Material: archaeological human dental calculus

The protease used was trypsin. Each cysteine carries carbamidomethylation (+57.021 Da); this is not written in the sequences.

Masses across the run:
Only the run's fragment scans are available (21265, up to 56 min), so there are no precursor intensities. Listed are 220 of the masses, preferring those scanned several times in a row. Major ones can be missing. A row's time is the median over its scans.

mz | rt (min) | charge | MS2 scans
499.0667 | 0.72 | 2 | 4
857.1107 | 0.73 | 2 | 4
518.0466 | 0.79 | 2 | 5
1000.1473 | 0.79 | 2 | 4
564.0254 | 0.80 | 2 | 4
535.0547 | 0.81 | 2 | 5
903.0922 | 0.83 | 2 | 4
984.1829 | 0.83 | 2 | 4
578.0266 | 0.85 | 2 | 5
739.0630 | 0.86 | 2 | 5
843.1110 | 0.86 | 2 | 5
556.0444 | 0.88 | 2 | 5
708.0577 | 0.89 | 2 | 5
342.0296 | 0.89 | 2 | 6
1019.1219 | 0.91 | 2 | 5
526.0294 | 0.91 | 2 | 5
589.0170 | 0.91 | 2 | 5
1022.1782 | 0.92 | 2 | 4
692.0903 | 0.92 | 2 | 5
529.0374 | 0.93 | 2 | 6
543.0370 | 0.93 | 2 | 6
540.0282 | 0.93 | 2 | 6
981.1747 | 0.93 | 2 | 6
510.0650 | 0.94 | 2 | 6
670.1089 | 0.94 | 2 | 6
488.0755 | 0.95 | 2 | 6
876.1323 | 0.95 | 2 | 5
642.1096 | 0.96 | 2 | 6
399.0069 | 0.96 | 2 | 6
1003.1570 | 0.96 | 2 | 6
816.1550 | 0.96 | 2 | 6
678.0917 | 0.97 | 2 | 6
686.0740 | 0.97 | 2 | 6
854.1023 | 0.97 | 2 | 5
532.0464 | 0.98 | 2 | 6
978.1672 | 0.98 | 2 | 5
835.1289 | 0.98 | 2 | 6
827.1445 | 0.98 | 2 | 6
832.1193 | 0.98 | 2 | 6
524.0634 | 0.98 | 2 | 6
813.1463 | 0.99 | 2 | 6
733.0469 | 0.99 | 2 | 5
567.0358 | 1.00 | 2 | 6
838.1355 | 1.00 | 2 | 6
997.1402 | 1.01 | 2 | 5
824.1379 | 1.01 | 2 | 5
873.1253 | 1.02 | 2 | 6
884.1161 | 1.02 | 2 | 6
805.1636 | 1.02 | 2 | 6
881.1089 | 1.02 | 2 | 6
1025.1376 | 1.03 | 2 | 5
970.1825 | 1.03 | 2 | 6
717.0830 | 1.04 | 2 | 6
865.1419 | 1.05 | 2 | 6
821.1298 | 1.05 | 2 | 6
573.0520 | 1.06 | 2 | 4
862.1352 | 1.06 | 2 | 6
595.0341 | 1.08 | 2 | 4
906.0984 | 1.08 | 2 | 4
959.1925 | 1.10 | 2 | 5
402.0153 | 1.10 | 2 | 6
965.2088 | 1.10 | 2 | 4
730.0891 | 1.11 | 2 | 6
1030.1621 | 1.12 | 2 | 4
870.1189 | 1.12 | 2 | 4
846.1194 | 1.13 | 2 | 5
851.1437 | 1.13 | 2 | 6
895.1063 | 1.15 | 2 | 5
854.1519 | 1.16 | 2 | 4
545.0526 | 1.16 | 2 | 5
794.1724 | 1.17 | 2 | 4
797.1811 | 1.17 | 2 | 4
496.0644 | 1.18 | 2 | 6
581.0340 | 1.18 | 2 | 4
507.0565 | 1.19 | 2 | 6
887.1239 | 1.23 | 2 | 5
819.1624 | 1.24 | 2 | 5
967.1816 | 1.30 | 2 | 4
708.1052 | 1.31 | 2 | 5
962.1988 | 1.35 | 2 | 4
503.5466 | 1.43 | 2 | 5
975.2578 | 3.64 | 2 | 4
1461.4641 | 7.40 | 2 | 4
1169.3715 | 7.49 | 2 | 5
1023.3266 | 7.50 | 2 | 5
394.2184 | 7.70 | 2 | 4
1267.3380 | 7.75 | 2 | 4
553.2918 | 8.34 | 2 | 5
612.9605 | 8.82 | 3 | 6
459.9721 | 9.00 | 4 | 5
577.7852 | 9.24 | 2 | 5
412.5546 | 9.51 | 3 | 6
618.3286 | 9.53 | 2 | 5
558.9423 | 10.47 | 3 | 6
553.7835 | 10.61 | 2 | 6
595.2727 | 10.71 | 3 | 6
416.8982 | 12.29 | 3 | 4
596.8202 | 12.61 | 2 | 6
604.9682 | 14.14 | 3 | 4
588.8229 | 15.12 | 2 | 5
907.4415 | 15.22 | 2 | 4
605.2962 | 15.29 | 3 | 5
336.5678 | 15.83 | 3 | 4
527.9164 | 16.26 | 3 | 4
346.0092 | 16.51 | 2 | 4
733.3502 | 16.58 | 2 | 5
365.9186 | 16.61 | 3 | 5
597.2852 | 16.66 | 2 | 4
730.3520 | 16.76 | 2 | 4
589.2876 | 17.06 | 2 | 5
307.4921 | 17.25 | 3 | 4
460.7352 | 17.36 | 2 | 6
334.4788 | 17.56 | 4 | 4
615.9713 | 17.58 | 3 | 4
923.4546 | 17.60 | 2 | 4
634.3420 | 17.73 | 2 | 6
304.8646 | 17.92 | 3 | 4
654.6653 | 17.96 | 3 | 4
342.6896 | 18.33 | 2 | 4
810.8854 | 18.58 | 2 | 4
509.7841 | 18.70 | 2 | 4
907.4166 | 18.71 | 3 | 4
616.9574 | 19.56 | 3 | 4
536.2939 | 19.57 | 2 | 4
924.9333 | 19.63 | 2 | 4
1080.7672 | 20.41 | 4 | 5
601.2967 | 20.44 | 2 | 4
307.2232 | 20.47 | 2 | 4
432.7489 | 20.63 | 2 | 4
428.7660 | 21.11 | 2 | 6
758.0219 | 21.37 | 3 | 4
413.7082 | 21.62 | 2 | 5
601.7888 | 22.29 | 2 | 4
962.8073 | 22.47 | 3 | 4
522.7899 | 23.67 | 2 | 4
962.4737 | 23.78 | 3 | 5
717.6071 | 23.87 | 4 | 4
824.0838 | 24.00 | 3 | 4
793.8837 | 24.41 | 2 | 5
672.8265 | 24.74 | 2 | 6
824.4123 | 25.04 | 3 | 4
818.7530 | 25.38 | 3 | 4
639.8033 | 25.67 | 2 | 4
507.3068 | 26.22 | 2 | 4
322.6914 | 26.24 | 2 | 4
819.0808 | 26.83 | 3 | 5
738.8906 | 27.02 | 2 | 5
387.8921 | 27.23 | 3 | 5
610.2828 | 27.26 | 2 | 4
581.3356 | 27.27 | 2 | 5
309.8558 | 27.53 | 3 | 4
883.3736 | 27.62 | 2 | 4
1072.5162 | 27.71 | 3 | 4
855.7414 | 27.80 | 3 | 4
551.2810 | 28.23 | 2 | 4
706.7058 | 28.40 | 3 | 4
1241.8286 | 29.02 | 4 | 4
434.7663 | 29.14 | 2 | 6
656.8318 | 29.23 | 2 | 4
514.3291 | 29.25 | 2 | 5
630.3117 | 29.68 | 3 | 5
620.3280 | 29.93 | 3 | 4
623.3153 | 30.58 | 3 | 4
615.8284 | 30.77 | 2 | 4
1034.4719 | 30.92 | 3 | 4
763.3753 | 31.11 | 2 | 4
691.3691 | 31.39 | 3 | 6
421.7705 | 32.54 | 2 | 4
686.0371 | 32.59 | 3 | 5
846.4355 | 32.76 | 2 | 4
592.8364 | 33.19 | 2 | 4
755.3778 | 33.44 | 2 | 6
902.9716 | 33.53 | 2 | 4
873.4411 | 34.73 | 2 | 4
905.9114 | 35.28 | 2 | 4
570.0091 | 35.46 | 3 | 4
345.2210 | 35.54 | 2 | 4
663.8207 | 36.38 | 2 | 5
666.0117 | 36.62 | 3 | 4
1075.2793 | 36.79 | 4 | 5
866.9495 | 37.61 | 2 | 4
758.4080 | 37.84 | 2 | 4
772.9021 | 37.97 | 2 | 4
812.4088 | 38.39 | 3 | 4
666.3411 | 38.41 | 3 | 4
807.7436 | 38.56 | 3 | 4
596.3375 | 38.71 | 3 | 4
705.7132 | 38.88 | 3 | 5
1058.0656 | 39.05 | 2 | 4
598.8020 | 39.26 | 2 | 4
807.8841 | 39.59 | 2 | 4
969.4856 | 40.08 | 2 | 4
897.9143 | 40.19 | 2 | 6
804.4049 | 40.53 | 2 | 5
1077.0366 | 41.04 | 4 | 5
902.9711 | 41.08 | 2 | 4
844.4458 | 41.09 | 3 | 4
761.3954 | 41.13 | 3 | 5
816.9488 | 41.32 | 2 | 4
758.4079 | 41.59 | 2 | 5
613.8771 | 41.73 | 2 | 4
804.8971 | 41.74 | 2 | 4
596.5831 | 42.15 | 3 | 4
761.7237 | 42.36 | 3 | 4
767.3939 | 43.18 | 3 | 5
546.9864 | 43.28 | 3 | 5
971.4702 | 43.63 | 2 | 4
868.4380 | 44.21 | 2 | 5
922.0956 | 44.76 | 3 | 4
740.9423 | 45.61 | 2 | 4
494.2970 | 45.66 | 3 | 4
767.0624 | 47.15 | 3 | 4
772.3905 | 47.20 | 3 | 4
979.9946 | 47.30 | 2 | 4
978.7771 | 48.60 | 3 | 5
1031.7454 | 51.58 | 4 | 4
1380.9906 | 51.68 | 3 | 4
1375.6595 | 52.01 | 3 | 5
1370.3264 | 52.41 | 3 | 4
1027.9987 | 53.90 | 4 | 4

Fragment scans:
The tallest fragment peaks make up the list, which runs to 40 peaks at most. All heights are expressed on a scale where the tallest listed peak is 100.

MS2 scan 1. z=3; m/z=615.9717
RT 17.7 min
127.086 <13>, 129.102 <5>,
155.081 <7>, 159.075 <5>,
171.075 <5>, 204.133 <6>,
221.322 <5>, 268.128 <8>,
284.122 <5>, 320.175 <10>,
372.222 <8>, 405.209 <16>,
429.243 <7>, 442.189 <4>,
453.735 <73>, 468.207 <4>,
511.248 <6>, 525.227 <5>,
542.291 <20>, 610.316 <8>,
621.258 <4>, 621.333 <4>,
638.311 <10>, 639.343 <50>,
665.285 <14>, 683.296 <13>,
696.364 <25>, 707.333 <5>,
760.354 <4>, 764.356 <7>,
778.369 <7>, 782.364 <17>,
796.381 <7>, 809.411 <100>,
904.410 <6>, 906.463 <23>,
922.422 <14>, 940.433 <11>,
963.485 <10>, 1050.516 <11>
Possible sequences:
1. TGP(+15.99)P(+15.99)GPSGISGPP(+15.99)GPP(+15.99)GPAGK [50%]
2. TGPP(+15.99)GP(+15.99)SGISGPP(+15.99)GPP(+15.99)GPAGK [20%]
The fragments leave the site open.
Peak labels (first sequence): 204.13: y2, 372.22: y4, 429.24: y5, 542.29: y6, 639.34: y7, 320.18: y7^2, 696.36: y8, 809.41: y9, 405.21: y9^2, 906.46: y10, 453.74: y10^2, 963.49: y11, 1050.52: y12, 159.08: b2, 442.19: b5, 683.30: b8, 796.38: b9, 940.43: b11, 129.10: y1-18, 665.29: b8-18, 778.37: b9-18, 922.42: b11-18, 127.09: int GP-28, 155.08: int GP, 171.08: int GP(+15.99), 268.13: int P(+15.99)GP, 284.12: int GP(+15.99)P(+15.99), 468.21: int P(+15.99)P(+15.99)GPS, 525.23: int P(+15.99)P(+15.99)GPSG

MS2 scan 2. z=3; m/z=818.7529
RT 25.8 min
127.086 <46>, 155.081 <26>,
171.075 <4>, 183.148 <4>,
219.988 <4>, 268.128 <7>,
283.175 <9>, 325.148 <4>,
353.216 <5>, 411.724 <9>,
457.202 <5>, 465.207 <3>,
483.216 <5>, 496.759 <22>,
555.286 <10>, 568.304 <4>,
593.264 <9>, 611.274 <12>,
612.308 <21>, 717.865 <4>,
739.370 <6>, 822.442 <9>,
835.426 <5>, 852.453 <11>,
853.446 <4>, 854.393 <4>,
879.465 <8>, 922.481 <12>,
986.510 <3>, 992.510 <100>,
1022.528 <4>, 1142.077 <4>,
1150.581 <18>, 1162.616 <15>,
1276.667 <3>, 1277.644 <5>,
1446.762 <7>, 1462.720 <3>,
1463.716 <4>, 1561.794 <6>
Possible sequences:
1. GPP(+15.99)GSAGAPGKDGLNGLP(+15.99)GPIGP(+15.99)P(+15.99)GPR [35%]
2. GPP(+15.99)GSAGAPGKDGLNGLP(+15.99)GPIGPP(+15.99)GP(+15.99)R [35%]
The fragments leave the site open.
Peak labels (first sequence): 555.29: y5, 612.31: y6, 822.44: y8, 411.72: y8^2, 879.47: y9, 992.51: y10, 496.76: y10^2, 1162.62: y12, 1276.67: y13, 1446.76: y15, 1561.79: y16, 922.48: y19^2, 986.51: y21^2, 1150.58: y25^2, 155.08: b2, 268.13: b3, 325.15: b4, 483.22: b6, 611.27: b8, 1462.72: b17, 465.21: b6-18, 593.26: b8-18, 127.09: a2, 171.08: int P(+15.99)G, 283.18: int PGK, 457.20: int P(+15.99)GSAGA, 568.30: int PGKDGL, 1463.72: b17 M+1

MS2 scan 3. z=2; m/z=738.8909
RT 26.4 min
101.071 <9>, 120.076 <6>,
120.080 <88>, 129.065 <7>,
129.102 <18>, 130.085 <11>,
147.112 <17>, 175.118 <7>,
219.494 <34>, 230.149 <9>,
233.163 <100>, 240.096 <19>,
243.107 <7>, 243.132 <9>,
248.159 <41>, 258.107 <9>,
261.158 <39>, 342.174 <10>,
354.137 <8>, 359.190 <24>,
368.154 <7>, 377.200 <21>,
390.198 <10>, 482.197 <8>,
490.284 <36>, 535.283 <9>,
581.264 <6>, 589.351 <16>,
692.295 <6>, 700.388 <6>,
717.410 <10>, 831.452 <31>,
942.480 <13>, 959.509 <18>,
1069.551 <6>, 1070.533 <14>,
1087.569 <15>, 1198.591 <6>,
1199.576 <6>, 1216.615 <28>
Possible sequences:
1. FLEQQNQVLETK [99%]
Peak labels: 147.11: y1, 248.16: y2, 377.20: y3, 490.28: y4, 589.35: y5, 717.41: y6, 831.45: y7, 959.51: y8, 1087.57: y9, 1216.62: y10, 261.16: b2, 390.20: b3, 129.10: y1-18, 130.09: y1-17, 230.15: y2-18, 359.19: y3-18, 700.39: y6-17, 942.48: y8-17, 1069.55: y9-18, 1070.53: y9-17, 535.28: y9-18^2, 1198.59: y10-18, 1199.58: y10-17, 233.16: a2, 240.10: int EQ-18, 243.11: int QN, 243.13: int LE, 258.11: int EQ, 342.17: int NQV, 101.07: imm Q, 120.08: imm F

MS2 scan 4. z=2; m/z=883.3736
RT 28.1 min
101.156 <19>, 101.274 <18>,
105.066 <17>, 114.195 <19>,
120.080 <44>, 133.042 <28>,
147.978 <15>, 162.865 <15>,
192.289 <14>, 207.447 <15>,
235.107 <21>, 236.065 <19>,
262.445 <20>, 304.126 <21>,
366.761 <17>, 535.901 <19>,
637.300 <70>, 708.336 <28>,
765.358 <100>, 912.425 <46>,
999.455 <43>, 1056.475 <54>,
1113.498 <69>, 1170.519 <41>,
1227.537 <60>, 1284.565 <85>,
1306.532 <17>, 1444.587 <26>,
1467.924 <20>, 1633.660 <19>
Possible sequences:
1. FSSCGGGGGSFGAGGGFGSR [99%]
Peak labels: 637.30: y7, 708.34: y8, 765.36: y9, 912.43: y10, 999.46: y11, 1056.48: y12, 1113.50: y13, 1170.52: y14, 1227.54: y15, 1284.57: y16, 1444.59: y17, 235.11: b2, 304.13: b3-18, 120.08: imm F, 133.04: imm C(cam)

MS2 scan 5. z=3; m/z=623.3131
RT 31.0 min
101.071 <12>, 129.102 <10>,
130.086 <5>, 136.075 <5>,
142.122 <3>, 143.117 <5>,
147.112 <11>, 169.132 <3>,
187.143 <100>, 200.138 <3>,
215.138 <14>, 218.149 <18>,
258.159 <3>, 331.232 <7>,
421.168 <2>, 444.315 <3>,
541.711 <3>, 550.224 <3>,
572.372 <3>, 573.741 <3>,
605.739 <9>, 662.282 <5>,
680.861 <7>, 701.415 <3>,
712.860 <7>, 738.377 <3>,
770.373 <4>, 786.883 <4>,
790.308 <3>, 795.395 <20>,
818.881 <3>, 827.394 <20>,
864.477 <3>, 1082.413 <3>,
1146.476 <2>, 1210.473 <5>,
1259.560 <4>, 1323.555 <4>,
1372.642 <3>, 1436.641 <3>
Possible sequences:
1. TLNDM(+15.99)RQEYEQLIAK [99%]
Peak labels: 147.11: y1, 218.15: y2, 331.23: y3, 444.32: y4, 572.37: y5, 701.42: y6, 864.48: y7, 712.86: y11^2, 770.37: y12^2, 827.39: y13^2, 215.14: b2, 129.10: y1-18, 130.09: y1-17, 200.14: y2-18, 680.86: y11-64^2, 738.38: y12-64^2, 795.40: y13-64^2, 818.88: y13-17^2, 187.14: a2, 421.17: int QEY, 101.07: imm Q, 136.08: imm Y

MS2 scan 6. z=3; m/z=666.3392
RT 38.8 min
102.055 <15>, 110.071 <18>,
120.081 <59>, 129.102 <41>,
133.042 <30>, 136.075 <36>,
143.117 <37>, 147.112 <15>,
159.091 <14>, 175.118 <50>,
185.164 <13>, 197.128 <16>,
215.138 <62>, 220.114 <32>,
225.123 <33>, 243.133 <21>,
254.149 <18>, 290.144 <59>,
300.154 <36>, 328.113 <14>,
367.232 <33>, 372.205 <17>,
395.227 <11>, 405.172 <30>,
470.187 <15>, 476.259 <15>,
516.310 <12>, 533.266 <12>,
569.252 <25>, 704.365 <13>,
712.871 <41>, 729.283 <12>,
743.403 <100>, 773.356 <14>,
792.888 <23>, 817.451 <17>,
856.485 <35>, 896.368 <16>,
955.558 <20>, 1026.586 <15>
Possible sequences:
1. ELGICPDDAAVIPIKN(+0.98)N(+0.98)R [99%]
Peak labels: 175.12: y1, 290.14: y2, 405.17: y3, 533.27: y4, 743.40: y6, 372.21: y6^2, 856.49: y7, 955.56: y8, 1026.59: y9, 712.87: y13^2, 792.89: y14^2, 243.13: b2, 300.15: b3, 225.12: b2-18, 395.23: b4-18, 102.06: a1, 215.14: a2, 328.11: int PDD, 470.19: int PDDAA, 569.25: int PDDAAV, 133.04: imm C(cam)

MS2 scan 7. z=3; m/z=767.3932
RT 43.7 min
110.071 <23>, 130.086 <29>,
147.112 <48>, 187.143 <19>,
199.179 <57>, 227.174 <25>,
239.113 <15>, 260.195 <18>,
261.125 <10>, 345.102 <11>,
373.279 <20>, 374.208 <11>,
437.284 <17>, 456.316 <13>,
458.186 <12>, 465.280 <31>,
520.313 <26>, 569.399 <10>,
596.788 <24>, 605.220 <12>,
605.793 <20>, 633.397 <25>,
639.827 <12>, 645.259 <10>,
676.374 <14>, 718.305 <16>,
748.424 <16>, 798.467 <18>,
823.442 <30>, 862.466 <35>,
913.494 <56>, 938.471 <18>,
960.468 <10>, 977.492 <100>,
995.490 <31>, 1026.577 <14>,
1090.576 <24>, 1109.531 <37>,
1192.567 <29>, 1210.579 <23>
Possible sequences:
1. IITHPNFN(+0.98)GNTLDNDIM(+15.99)LIK [99%]
Peak labels: 147.11: y1, 260.20: y2, 373.28: y3, 187.14: y3^2, 520.31: y4, 633.40: y5, 748.42: y6, 862.47: y7, 977.49: y8, 1090.58: y9, 227.17: b2, 465.28: b4, 676.37: b6, 823.44: b7, 938.47: b8, 995.49: b9, 1109.53: b10, 1210.58: b11, 605.79: b11^2, 130.09: y1-17, 456.32: y4-64, 569.40: y5-64, 798.47: y7-64, 913.49: y8-64, 960.47: y8-17, 1026.58: y9-64, 1192.57: b11-18, 596.79: b11-18^2, 199.18: a2, 437.28: a4, 239.11: int TH, 261.13: int IM(+15.99), 345.10: int DND, 374.21: int IM(+15.99)L, 458.19: int LDND, 645.26: int PNFN(+0.98)GN, 110.07: imm H

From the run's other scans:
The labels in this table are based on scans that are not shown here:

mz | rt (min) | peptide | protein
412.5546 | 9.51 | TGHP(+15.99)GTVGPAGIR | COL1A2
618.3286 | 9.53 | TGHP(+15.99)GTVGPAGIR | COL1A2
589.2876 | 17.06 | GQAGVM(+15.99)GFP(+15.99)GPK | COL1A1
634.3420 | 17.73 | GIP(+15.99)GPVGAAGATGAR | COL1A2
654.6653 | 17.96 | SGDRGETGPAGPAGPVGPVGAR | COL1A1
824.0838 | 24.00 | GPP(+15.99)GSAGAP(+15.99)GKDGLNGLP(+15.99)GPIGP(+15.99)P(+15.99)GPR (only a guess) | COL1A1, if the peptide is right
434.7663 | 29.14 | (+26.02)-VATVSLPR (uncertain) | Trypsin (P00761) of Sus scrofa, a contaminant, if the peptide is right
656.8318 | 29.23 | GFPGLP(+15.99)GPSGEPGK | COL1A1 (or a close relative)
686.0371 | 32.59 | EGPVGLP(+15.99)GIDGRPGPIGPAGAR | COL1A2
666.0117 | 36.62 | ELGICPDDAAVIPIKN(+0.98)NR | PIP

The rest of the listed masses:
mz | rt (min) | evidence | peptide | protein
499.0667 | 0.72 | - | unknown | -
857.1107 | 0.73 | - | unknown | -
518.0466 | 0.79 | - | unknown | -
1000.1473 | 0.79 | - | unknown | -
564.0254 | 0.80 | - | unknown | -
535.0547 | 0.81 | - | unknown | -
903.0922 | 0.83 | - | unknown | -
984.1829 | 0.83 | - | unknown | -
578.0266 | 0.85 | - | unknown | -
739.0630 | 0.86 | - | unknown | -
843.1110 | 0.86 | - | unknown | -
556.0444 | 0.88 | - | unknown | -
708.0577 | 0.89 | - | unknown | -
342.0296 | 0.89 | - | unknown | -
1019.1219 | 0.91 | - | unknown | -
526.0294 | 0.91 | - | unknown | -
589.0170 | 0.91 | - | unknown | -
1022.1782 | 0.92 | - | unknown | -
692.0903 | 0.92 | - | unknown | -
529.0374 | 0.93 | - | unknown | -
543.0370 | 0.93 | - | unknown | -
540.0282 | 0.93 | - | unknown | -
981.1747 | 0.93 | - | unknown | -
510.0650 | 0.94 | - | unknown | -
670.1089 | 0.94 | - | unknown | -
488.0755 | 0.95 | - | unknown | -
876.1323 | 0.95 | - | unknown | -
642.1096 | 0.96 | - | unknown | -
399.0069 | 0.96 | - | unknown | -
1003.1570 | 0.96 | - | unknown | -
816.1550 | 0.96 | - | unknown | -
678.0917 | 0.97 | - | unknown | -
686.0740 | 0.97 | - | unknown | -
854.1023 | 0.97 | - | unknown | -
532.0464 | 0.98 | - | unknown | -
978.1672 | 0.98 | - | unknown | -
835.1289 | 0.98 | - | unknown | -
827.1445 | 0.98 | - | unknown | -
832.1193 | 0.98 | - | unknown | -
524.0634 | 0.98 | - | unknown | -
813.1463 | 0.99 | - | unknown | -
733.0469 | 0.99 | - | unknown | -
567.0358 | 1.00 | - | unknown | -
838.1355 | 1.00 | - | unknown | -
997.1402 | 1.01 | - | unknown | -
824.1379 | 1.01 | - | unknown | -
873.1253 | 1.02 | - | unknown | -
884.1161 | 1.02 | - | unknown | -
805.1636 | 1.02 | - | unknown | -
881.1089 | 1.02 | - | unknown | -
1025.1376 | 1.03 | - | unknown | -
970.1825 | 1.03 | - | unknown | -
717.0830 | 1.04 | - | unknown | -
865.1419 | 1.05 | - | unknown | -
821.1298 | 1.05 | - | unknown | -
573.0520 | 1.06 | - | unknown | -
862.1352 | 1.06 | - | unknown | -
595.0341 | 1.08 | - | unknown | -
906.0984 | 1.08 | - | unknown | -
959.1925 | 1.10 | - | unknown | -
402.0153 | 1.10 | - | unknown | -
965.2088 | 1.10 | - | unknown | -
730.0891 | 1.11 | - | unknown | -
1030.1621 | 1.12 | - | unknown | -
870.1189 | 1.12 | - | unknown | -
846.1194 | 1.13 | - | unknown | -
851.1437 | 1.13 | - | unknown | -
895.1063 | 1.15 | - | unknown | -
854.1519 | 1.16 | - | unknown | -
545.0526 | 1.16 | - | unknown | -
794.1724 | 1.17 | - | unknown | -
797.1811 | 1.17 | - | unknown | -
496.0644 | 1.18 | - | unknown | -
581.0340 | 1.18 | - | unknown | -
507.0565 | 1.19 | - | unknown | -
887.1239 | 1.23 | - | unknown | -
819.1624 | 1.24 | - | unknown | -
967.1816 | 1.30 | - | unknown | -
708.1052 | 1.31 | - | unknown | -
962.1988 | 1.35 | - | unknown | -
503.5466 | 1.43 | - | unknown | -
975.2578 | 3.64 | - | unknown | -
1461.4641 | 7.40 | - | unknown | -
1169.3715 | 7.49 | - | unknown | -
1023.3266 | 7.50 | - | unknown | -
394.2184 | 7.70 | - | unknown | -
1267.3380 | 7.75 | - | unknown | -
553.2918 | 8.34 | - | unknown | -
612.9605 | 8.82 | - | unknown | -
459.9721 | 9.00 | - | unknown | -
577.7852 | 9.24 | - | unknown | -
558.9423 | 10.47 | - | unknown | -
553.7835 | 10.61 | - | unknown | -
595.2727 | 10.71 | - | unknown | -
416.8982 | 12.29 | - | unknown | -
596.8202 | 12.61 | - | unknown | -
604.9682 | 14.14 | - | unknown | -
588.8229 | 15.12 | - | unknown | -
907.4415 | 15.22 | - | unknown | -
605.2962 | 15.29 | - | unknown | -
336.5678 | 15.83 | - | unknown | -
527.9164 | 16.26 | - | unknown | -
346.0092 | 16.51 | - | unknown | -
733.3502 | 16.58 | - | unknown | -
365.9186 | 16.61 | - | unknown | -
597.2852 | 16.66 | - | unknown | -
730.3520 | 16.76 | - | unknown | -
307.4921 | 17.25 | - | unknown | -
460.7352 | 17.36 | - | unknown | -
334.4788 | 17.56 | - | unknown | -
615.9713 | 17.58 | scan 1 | TGP(+15.99)P(+15.99)GPSGISGPP(+15.99)GPP(+15.99)GPAGK (only a guess) | COL1A2, if the peptide is right
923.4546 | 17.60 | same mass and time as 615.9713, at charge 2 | TGP(+15.99)P(+15.99)GPSGISGPP(+15.99)GPP(+15.99)GPAGK (only a guess) | COL1A2, if the peptide is right
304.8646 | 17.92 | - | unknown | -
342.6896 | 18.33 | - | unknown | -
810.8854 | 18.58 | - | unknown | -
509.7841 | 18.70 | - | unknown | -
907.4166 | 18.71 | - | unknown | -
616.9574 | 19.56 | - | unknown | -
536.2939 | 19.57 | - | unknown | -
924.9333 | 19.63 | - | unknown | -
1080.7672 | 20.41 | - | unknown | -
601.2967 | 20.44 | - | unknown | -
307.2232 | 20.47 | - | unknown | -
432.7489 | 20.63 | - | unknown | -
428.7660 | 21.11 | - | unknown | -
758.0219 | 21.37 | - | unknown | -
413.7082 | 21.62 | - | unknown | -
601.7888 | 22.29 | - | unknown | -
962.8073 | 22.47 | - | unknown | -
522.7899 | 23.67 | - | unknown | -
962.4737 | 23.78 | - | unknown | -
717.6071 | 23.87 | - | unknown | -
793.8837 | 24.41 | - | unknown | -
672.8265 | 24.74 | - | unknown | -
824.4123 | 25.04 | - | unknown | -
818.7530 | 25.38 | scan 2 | GPP(+15.99)GSAGAPGKDGLNGLP(+15.99)GPIGP(+15.99)P(+15.99)GPR (only a guess) | COL1A1, if the peptide is right
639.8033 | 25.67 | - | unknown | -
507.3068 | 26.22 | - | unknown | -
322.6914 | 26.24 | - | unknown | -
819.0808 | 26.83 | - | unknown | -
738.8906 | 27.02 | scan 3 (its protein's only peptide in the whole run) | FLEQQNQVLETK | KRT73 (or a close relative), a contaminant (rests on one peptide)
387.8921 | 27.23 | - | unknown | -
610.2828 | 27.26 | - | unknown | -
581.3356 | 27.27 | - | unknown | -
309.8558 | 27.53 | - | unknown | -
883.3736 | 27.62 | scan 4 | FSSCGGGGGSFGAGGGFGSR | KRT1 (or a close relative), a contaminant
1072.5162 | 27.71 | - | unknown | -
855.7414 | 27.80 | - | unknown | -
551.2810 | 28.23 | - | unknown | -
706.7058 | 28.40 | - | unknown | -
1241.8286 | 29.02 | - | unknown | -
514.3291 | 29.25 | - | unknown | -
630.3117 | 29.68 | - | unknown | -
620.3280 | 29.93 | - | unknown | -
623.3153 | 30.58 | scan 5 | TLNDM(+15.99)RQEYEQLIAK | KRT9 (or a close relative), a contaminant
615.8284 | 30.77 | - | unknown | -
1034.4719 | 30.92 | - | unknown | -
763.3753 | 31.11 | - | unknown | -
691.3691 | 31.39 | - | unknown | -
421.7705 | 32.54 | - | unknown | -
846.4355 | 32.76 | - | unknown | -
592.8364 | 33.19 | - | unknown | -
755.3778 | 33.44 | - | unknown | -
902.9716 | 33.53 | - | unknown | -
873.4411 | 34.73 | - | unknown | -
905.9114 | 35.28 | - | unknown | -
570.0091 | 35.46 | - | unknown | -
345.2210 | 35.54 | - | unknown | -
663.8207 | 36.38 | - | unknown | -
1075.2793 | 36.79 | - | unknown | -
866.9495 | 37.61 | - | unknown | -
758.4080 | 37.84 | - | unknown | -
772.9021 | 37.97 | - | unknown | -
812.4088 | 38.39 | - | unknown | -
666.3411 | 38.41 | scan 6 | ELGICPDDAAVIPIKN(+0.98)N(+0.98)R | PIP
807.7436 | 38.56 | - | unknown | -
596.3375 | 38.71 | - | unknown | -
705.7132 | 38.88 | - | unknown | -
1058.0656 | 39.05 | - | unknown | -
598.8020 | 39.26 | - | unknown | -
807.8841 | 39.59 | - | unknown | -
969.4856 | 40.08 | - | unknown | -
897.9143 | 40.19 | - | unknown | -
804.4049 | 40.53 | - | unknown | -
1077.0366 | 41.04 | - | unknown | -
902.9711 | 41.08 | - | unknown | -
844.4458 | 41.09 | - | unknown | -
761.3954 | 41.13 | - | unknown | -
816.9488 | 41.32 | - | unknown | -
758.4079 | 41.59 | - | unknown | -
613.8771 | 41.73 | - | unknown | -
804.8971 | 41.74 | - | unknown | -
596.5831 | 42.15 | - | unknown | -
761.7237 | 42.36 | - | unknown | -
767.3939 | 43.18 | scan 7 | IITHPNFN(+0.98)GNTLDNDIM(+15.99)LIK | Trypsin (P00761) of Sus scrofa, a contaminant
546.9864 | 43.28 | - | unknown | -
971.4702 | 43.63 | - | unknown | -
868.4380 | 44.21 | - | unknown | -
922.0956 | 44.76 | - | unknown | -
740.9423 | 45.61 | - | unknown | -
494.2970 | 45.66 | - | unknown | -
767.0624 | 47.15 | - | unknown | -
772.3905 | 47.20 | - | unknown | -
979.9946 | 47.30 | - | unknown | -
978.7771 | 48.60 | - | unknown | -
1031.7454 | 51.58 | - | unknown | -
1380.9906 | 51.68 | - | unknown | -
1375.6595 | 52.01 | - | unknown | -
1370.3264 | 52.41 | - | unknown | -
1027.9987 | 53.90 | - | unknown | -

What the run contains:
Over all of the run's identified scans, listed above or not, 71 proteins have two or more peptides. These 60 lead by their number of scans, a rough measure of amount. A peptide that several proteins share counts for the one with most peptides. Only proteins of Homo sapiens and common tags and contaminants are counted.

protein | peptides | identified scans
Trypsin (P00761, Sus scrofa), a common contaminant | 26 | 85
Keratin, type II cytoskeletal 1 (KRT1, P04264), a common contaminant | 35 | 75
Albumin (ALB, P02768) | 32 | 75
Keratin, type I cytoskeletal 9 (KRT9, P35527), a common contaminant | 30 | 58
Collagen alpha-1(I) chain (COL1A1, P02452) | 28 | 52
Protein S100-A9 (S100A9, P06702) | 11 | 50
Collagen alpha-2(I) chain (COL1A2, P08123) | 22 | 45
Alpha-1-antitrypsin (SERPINA1, P01009) | 23 | 43
Keratin, type I cytoskeletal 10 (KRT10, P13645), a common contaminant | 28 | 40
Myeloperoxidase (MPO, P05164) | 20 | 38
Protein S100-A8 (S100A8, P05109) | 10 | 32
Keratin, type II cytoskeletal 2 epidermal (KRT2, P35908), a common contaminant | 23 | 31
Antithrombin-III (SERPINC1, P01008) | 13 | 30
Prolactin-inducible protein (PIP, P12273) | 9 | 20
Lactotransferrin (LTF, P02788) | 17 | 19
Complement C3 (C3, P01024) | 15 | 18
Beta-lactoglobulin (LGB, P02754, Bos taurus), a common contaminant | 8 | 18
Keratin, type I cytoskeletal 14 (KRT14, P02533), a common contaminant | 14 | 17
Lysozyme C (LYZ, P61626) | 7 | 16
Protein LEG1 homolog (LEG1, Q6P5S2) | 6 | 14
Keratin, type II cytoskeletal 6A (KRT6A, P02538) (or a close relative), a common contaminant | 9 | 12
Keratin, type II cytoskeletal 5 (KRT5, P13647), a common contaminant | 10 | 11
Keratin, type I cytoskeletal 16 (KRT16, P08779), a common contaminant | 7 | 10
Immunoglobulin kappa constant (IGKC, P01834) (or a close relative) | 3 | 10
Alpha-2-macroglobulin (A2M, P01023) | 7 | 9
Myeloblastin (PRTN3, P24158) | 4 | 9
Immunoglobulin heavy constant alpha 1 (IGHA1, P01876) | 6 | 8
Collagen alpha-1(III) chain (COL3A1, P02461) | 5 | 8
Azurocidin (AZU1, P20160) | 5 | 7
Peptidoglycan recognition protein 1 (PGLYRP1, O75594) | 4 | 7
Neutrophil elastase (ELANE, P08246) | 3 | 7
Alpha-1-antichymotrypsin (SERPINA3, P01011) | 5 | 6
Cathepsin G (CTSG, P08311) | 4 | 6
Eosinophil cationic protein (RNASE3, P12724) | 4 | 6
Pancreatic adenocarcinoma up-regulated factor (ZG16B, Q96DA0) | 3 | 6
Bactericidal permeability-increasing protein (BPI, P17213) | 5 | 5
Ceruloplasmin (CP, P00450) | 4 | 5
Leukocyte elastase inhibitor (SERPINB1, P30740) | 4 | 5
Immunoglobulin gamma-1 heavy chain (P0DOX5) (or a close relative) | 3 | 5
Neutrophil defensin 3 (DEFA3, P59666) (or a close relative) | 3 | 5
Glyceraldehyde-3-phosphate dehydrogenase (GAPDH, P04406) | 4 | 4
Periostin (POSTN, Q15063) | 4 | 4
Resistin (RETN, Q9HD89) | 2 | 4
Matrix metalloproteinase-9 (MMP9, P14780) | 2 | 4
Keratin, type II cytoskeletal 78 (KRT78, Q8N1N4), a common contaminant | 3 | 3
Immunoglobulin heavy constant mu (IGHM, P01871) (or a close relative) | 3 | 3
Neutrophil gelatinase-associated lipocalin (LCN2, P80188) | 3 | 3
Junction plakoglobin (JUP, P14923) | 3 | 3
Alpha-amylase 1A (AMY1A, P0DUB6) | 3 | 3
Secreted phosphoprotein 24 (SPP2, Q13103) | 2 | 3
Matrix Gla protein (MGP, P08493) | 2 | 3
ATP-dependent 6-phosphofructokinase, platelet type (PFKP, Q01813) | 2 | 3
Alpha-1-acid glycoprotein 1 (ORM1, P02763) | 2 | 3
ATP synthase F(1) complex subunit beta, mitochondrial (ATP5F1B, P06576) | 2 | 2
Haptoglobin (HP, P00738) | 2 | 2
Desmoplakin (DSP, P15924) | 2 | 2
Plastin-2 (LCP1, P13796) | 2 | 2
Extracellular superoxide dismutase [Cu-Zn] (SOD3, P08294) | 2 | 2
Plasma protease C1 inhibitor (SERPING1, P05155) | 2 | 2
Keratin, type II cuticular Hb3 (KRT83, P78385) (or a close relative), a common contaminant | 2 | 2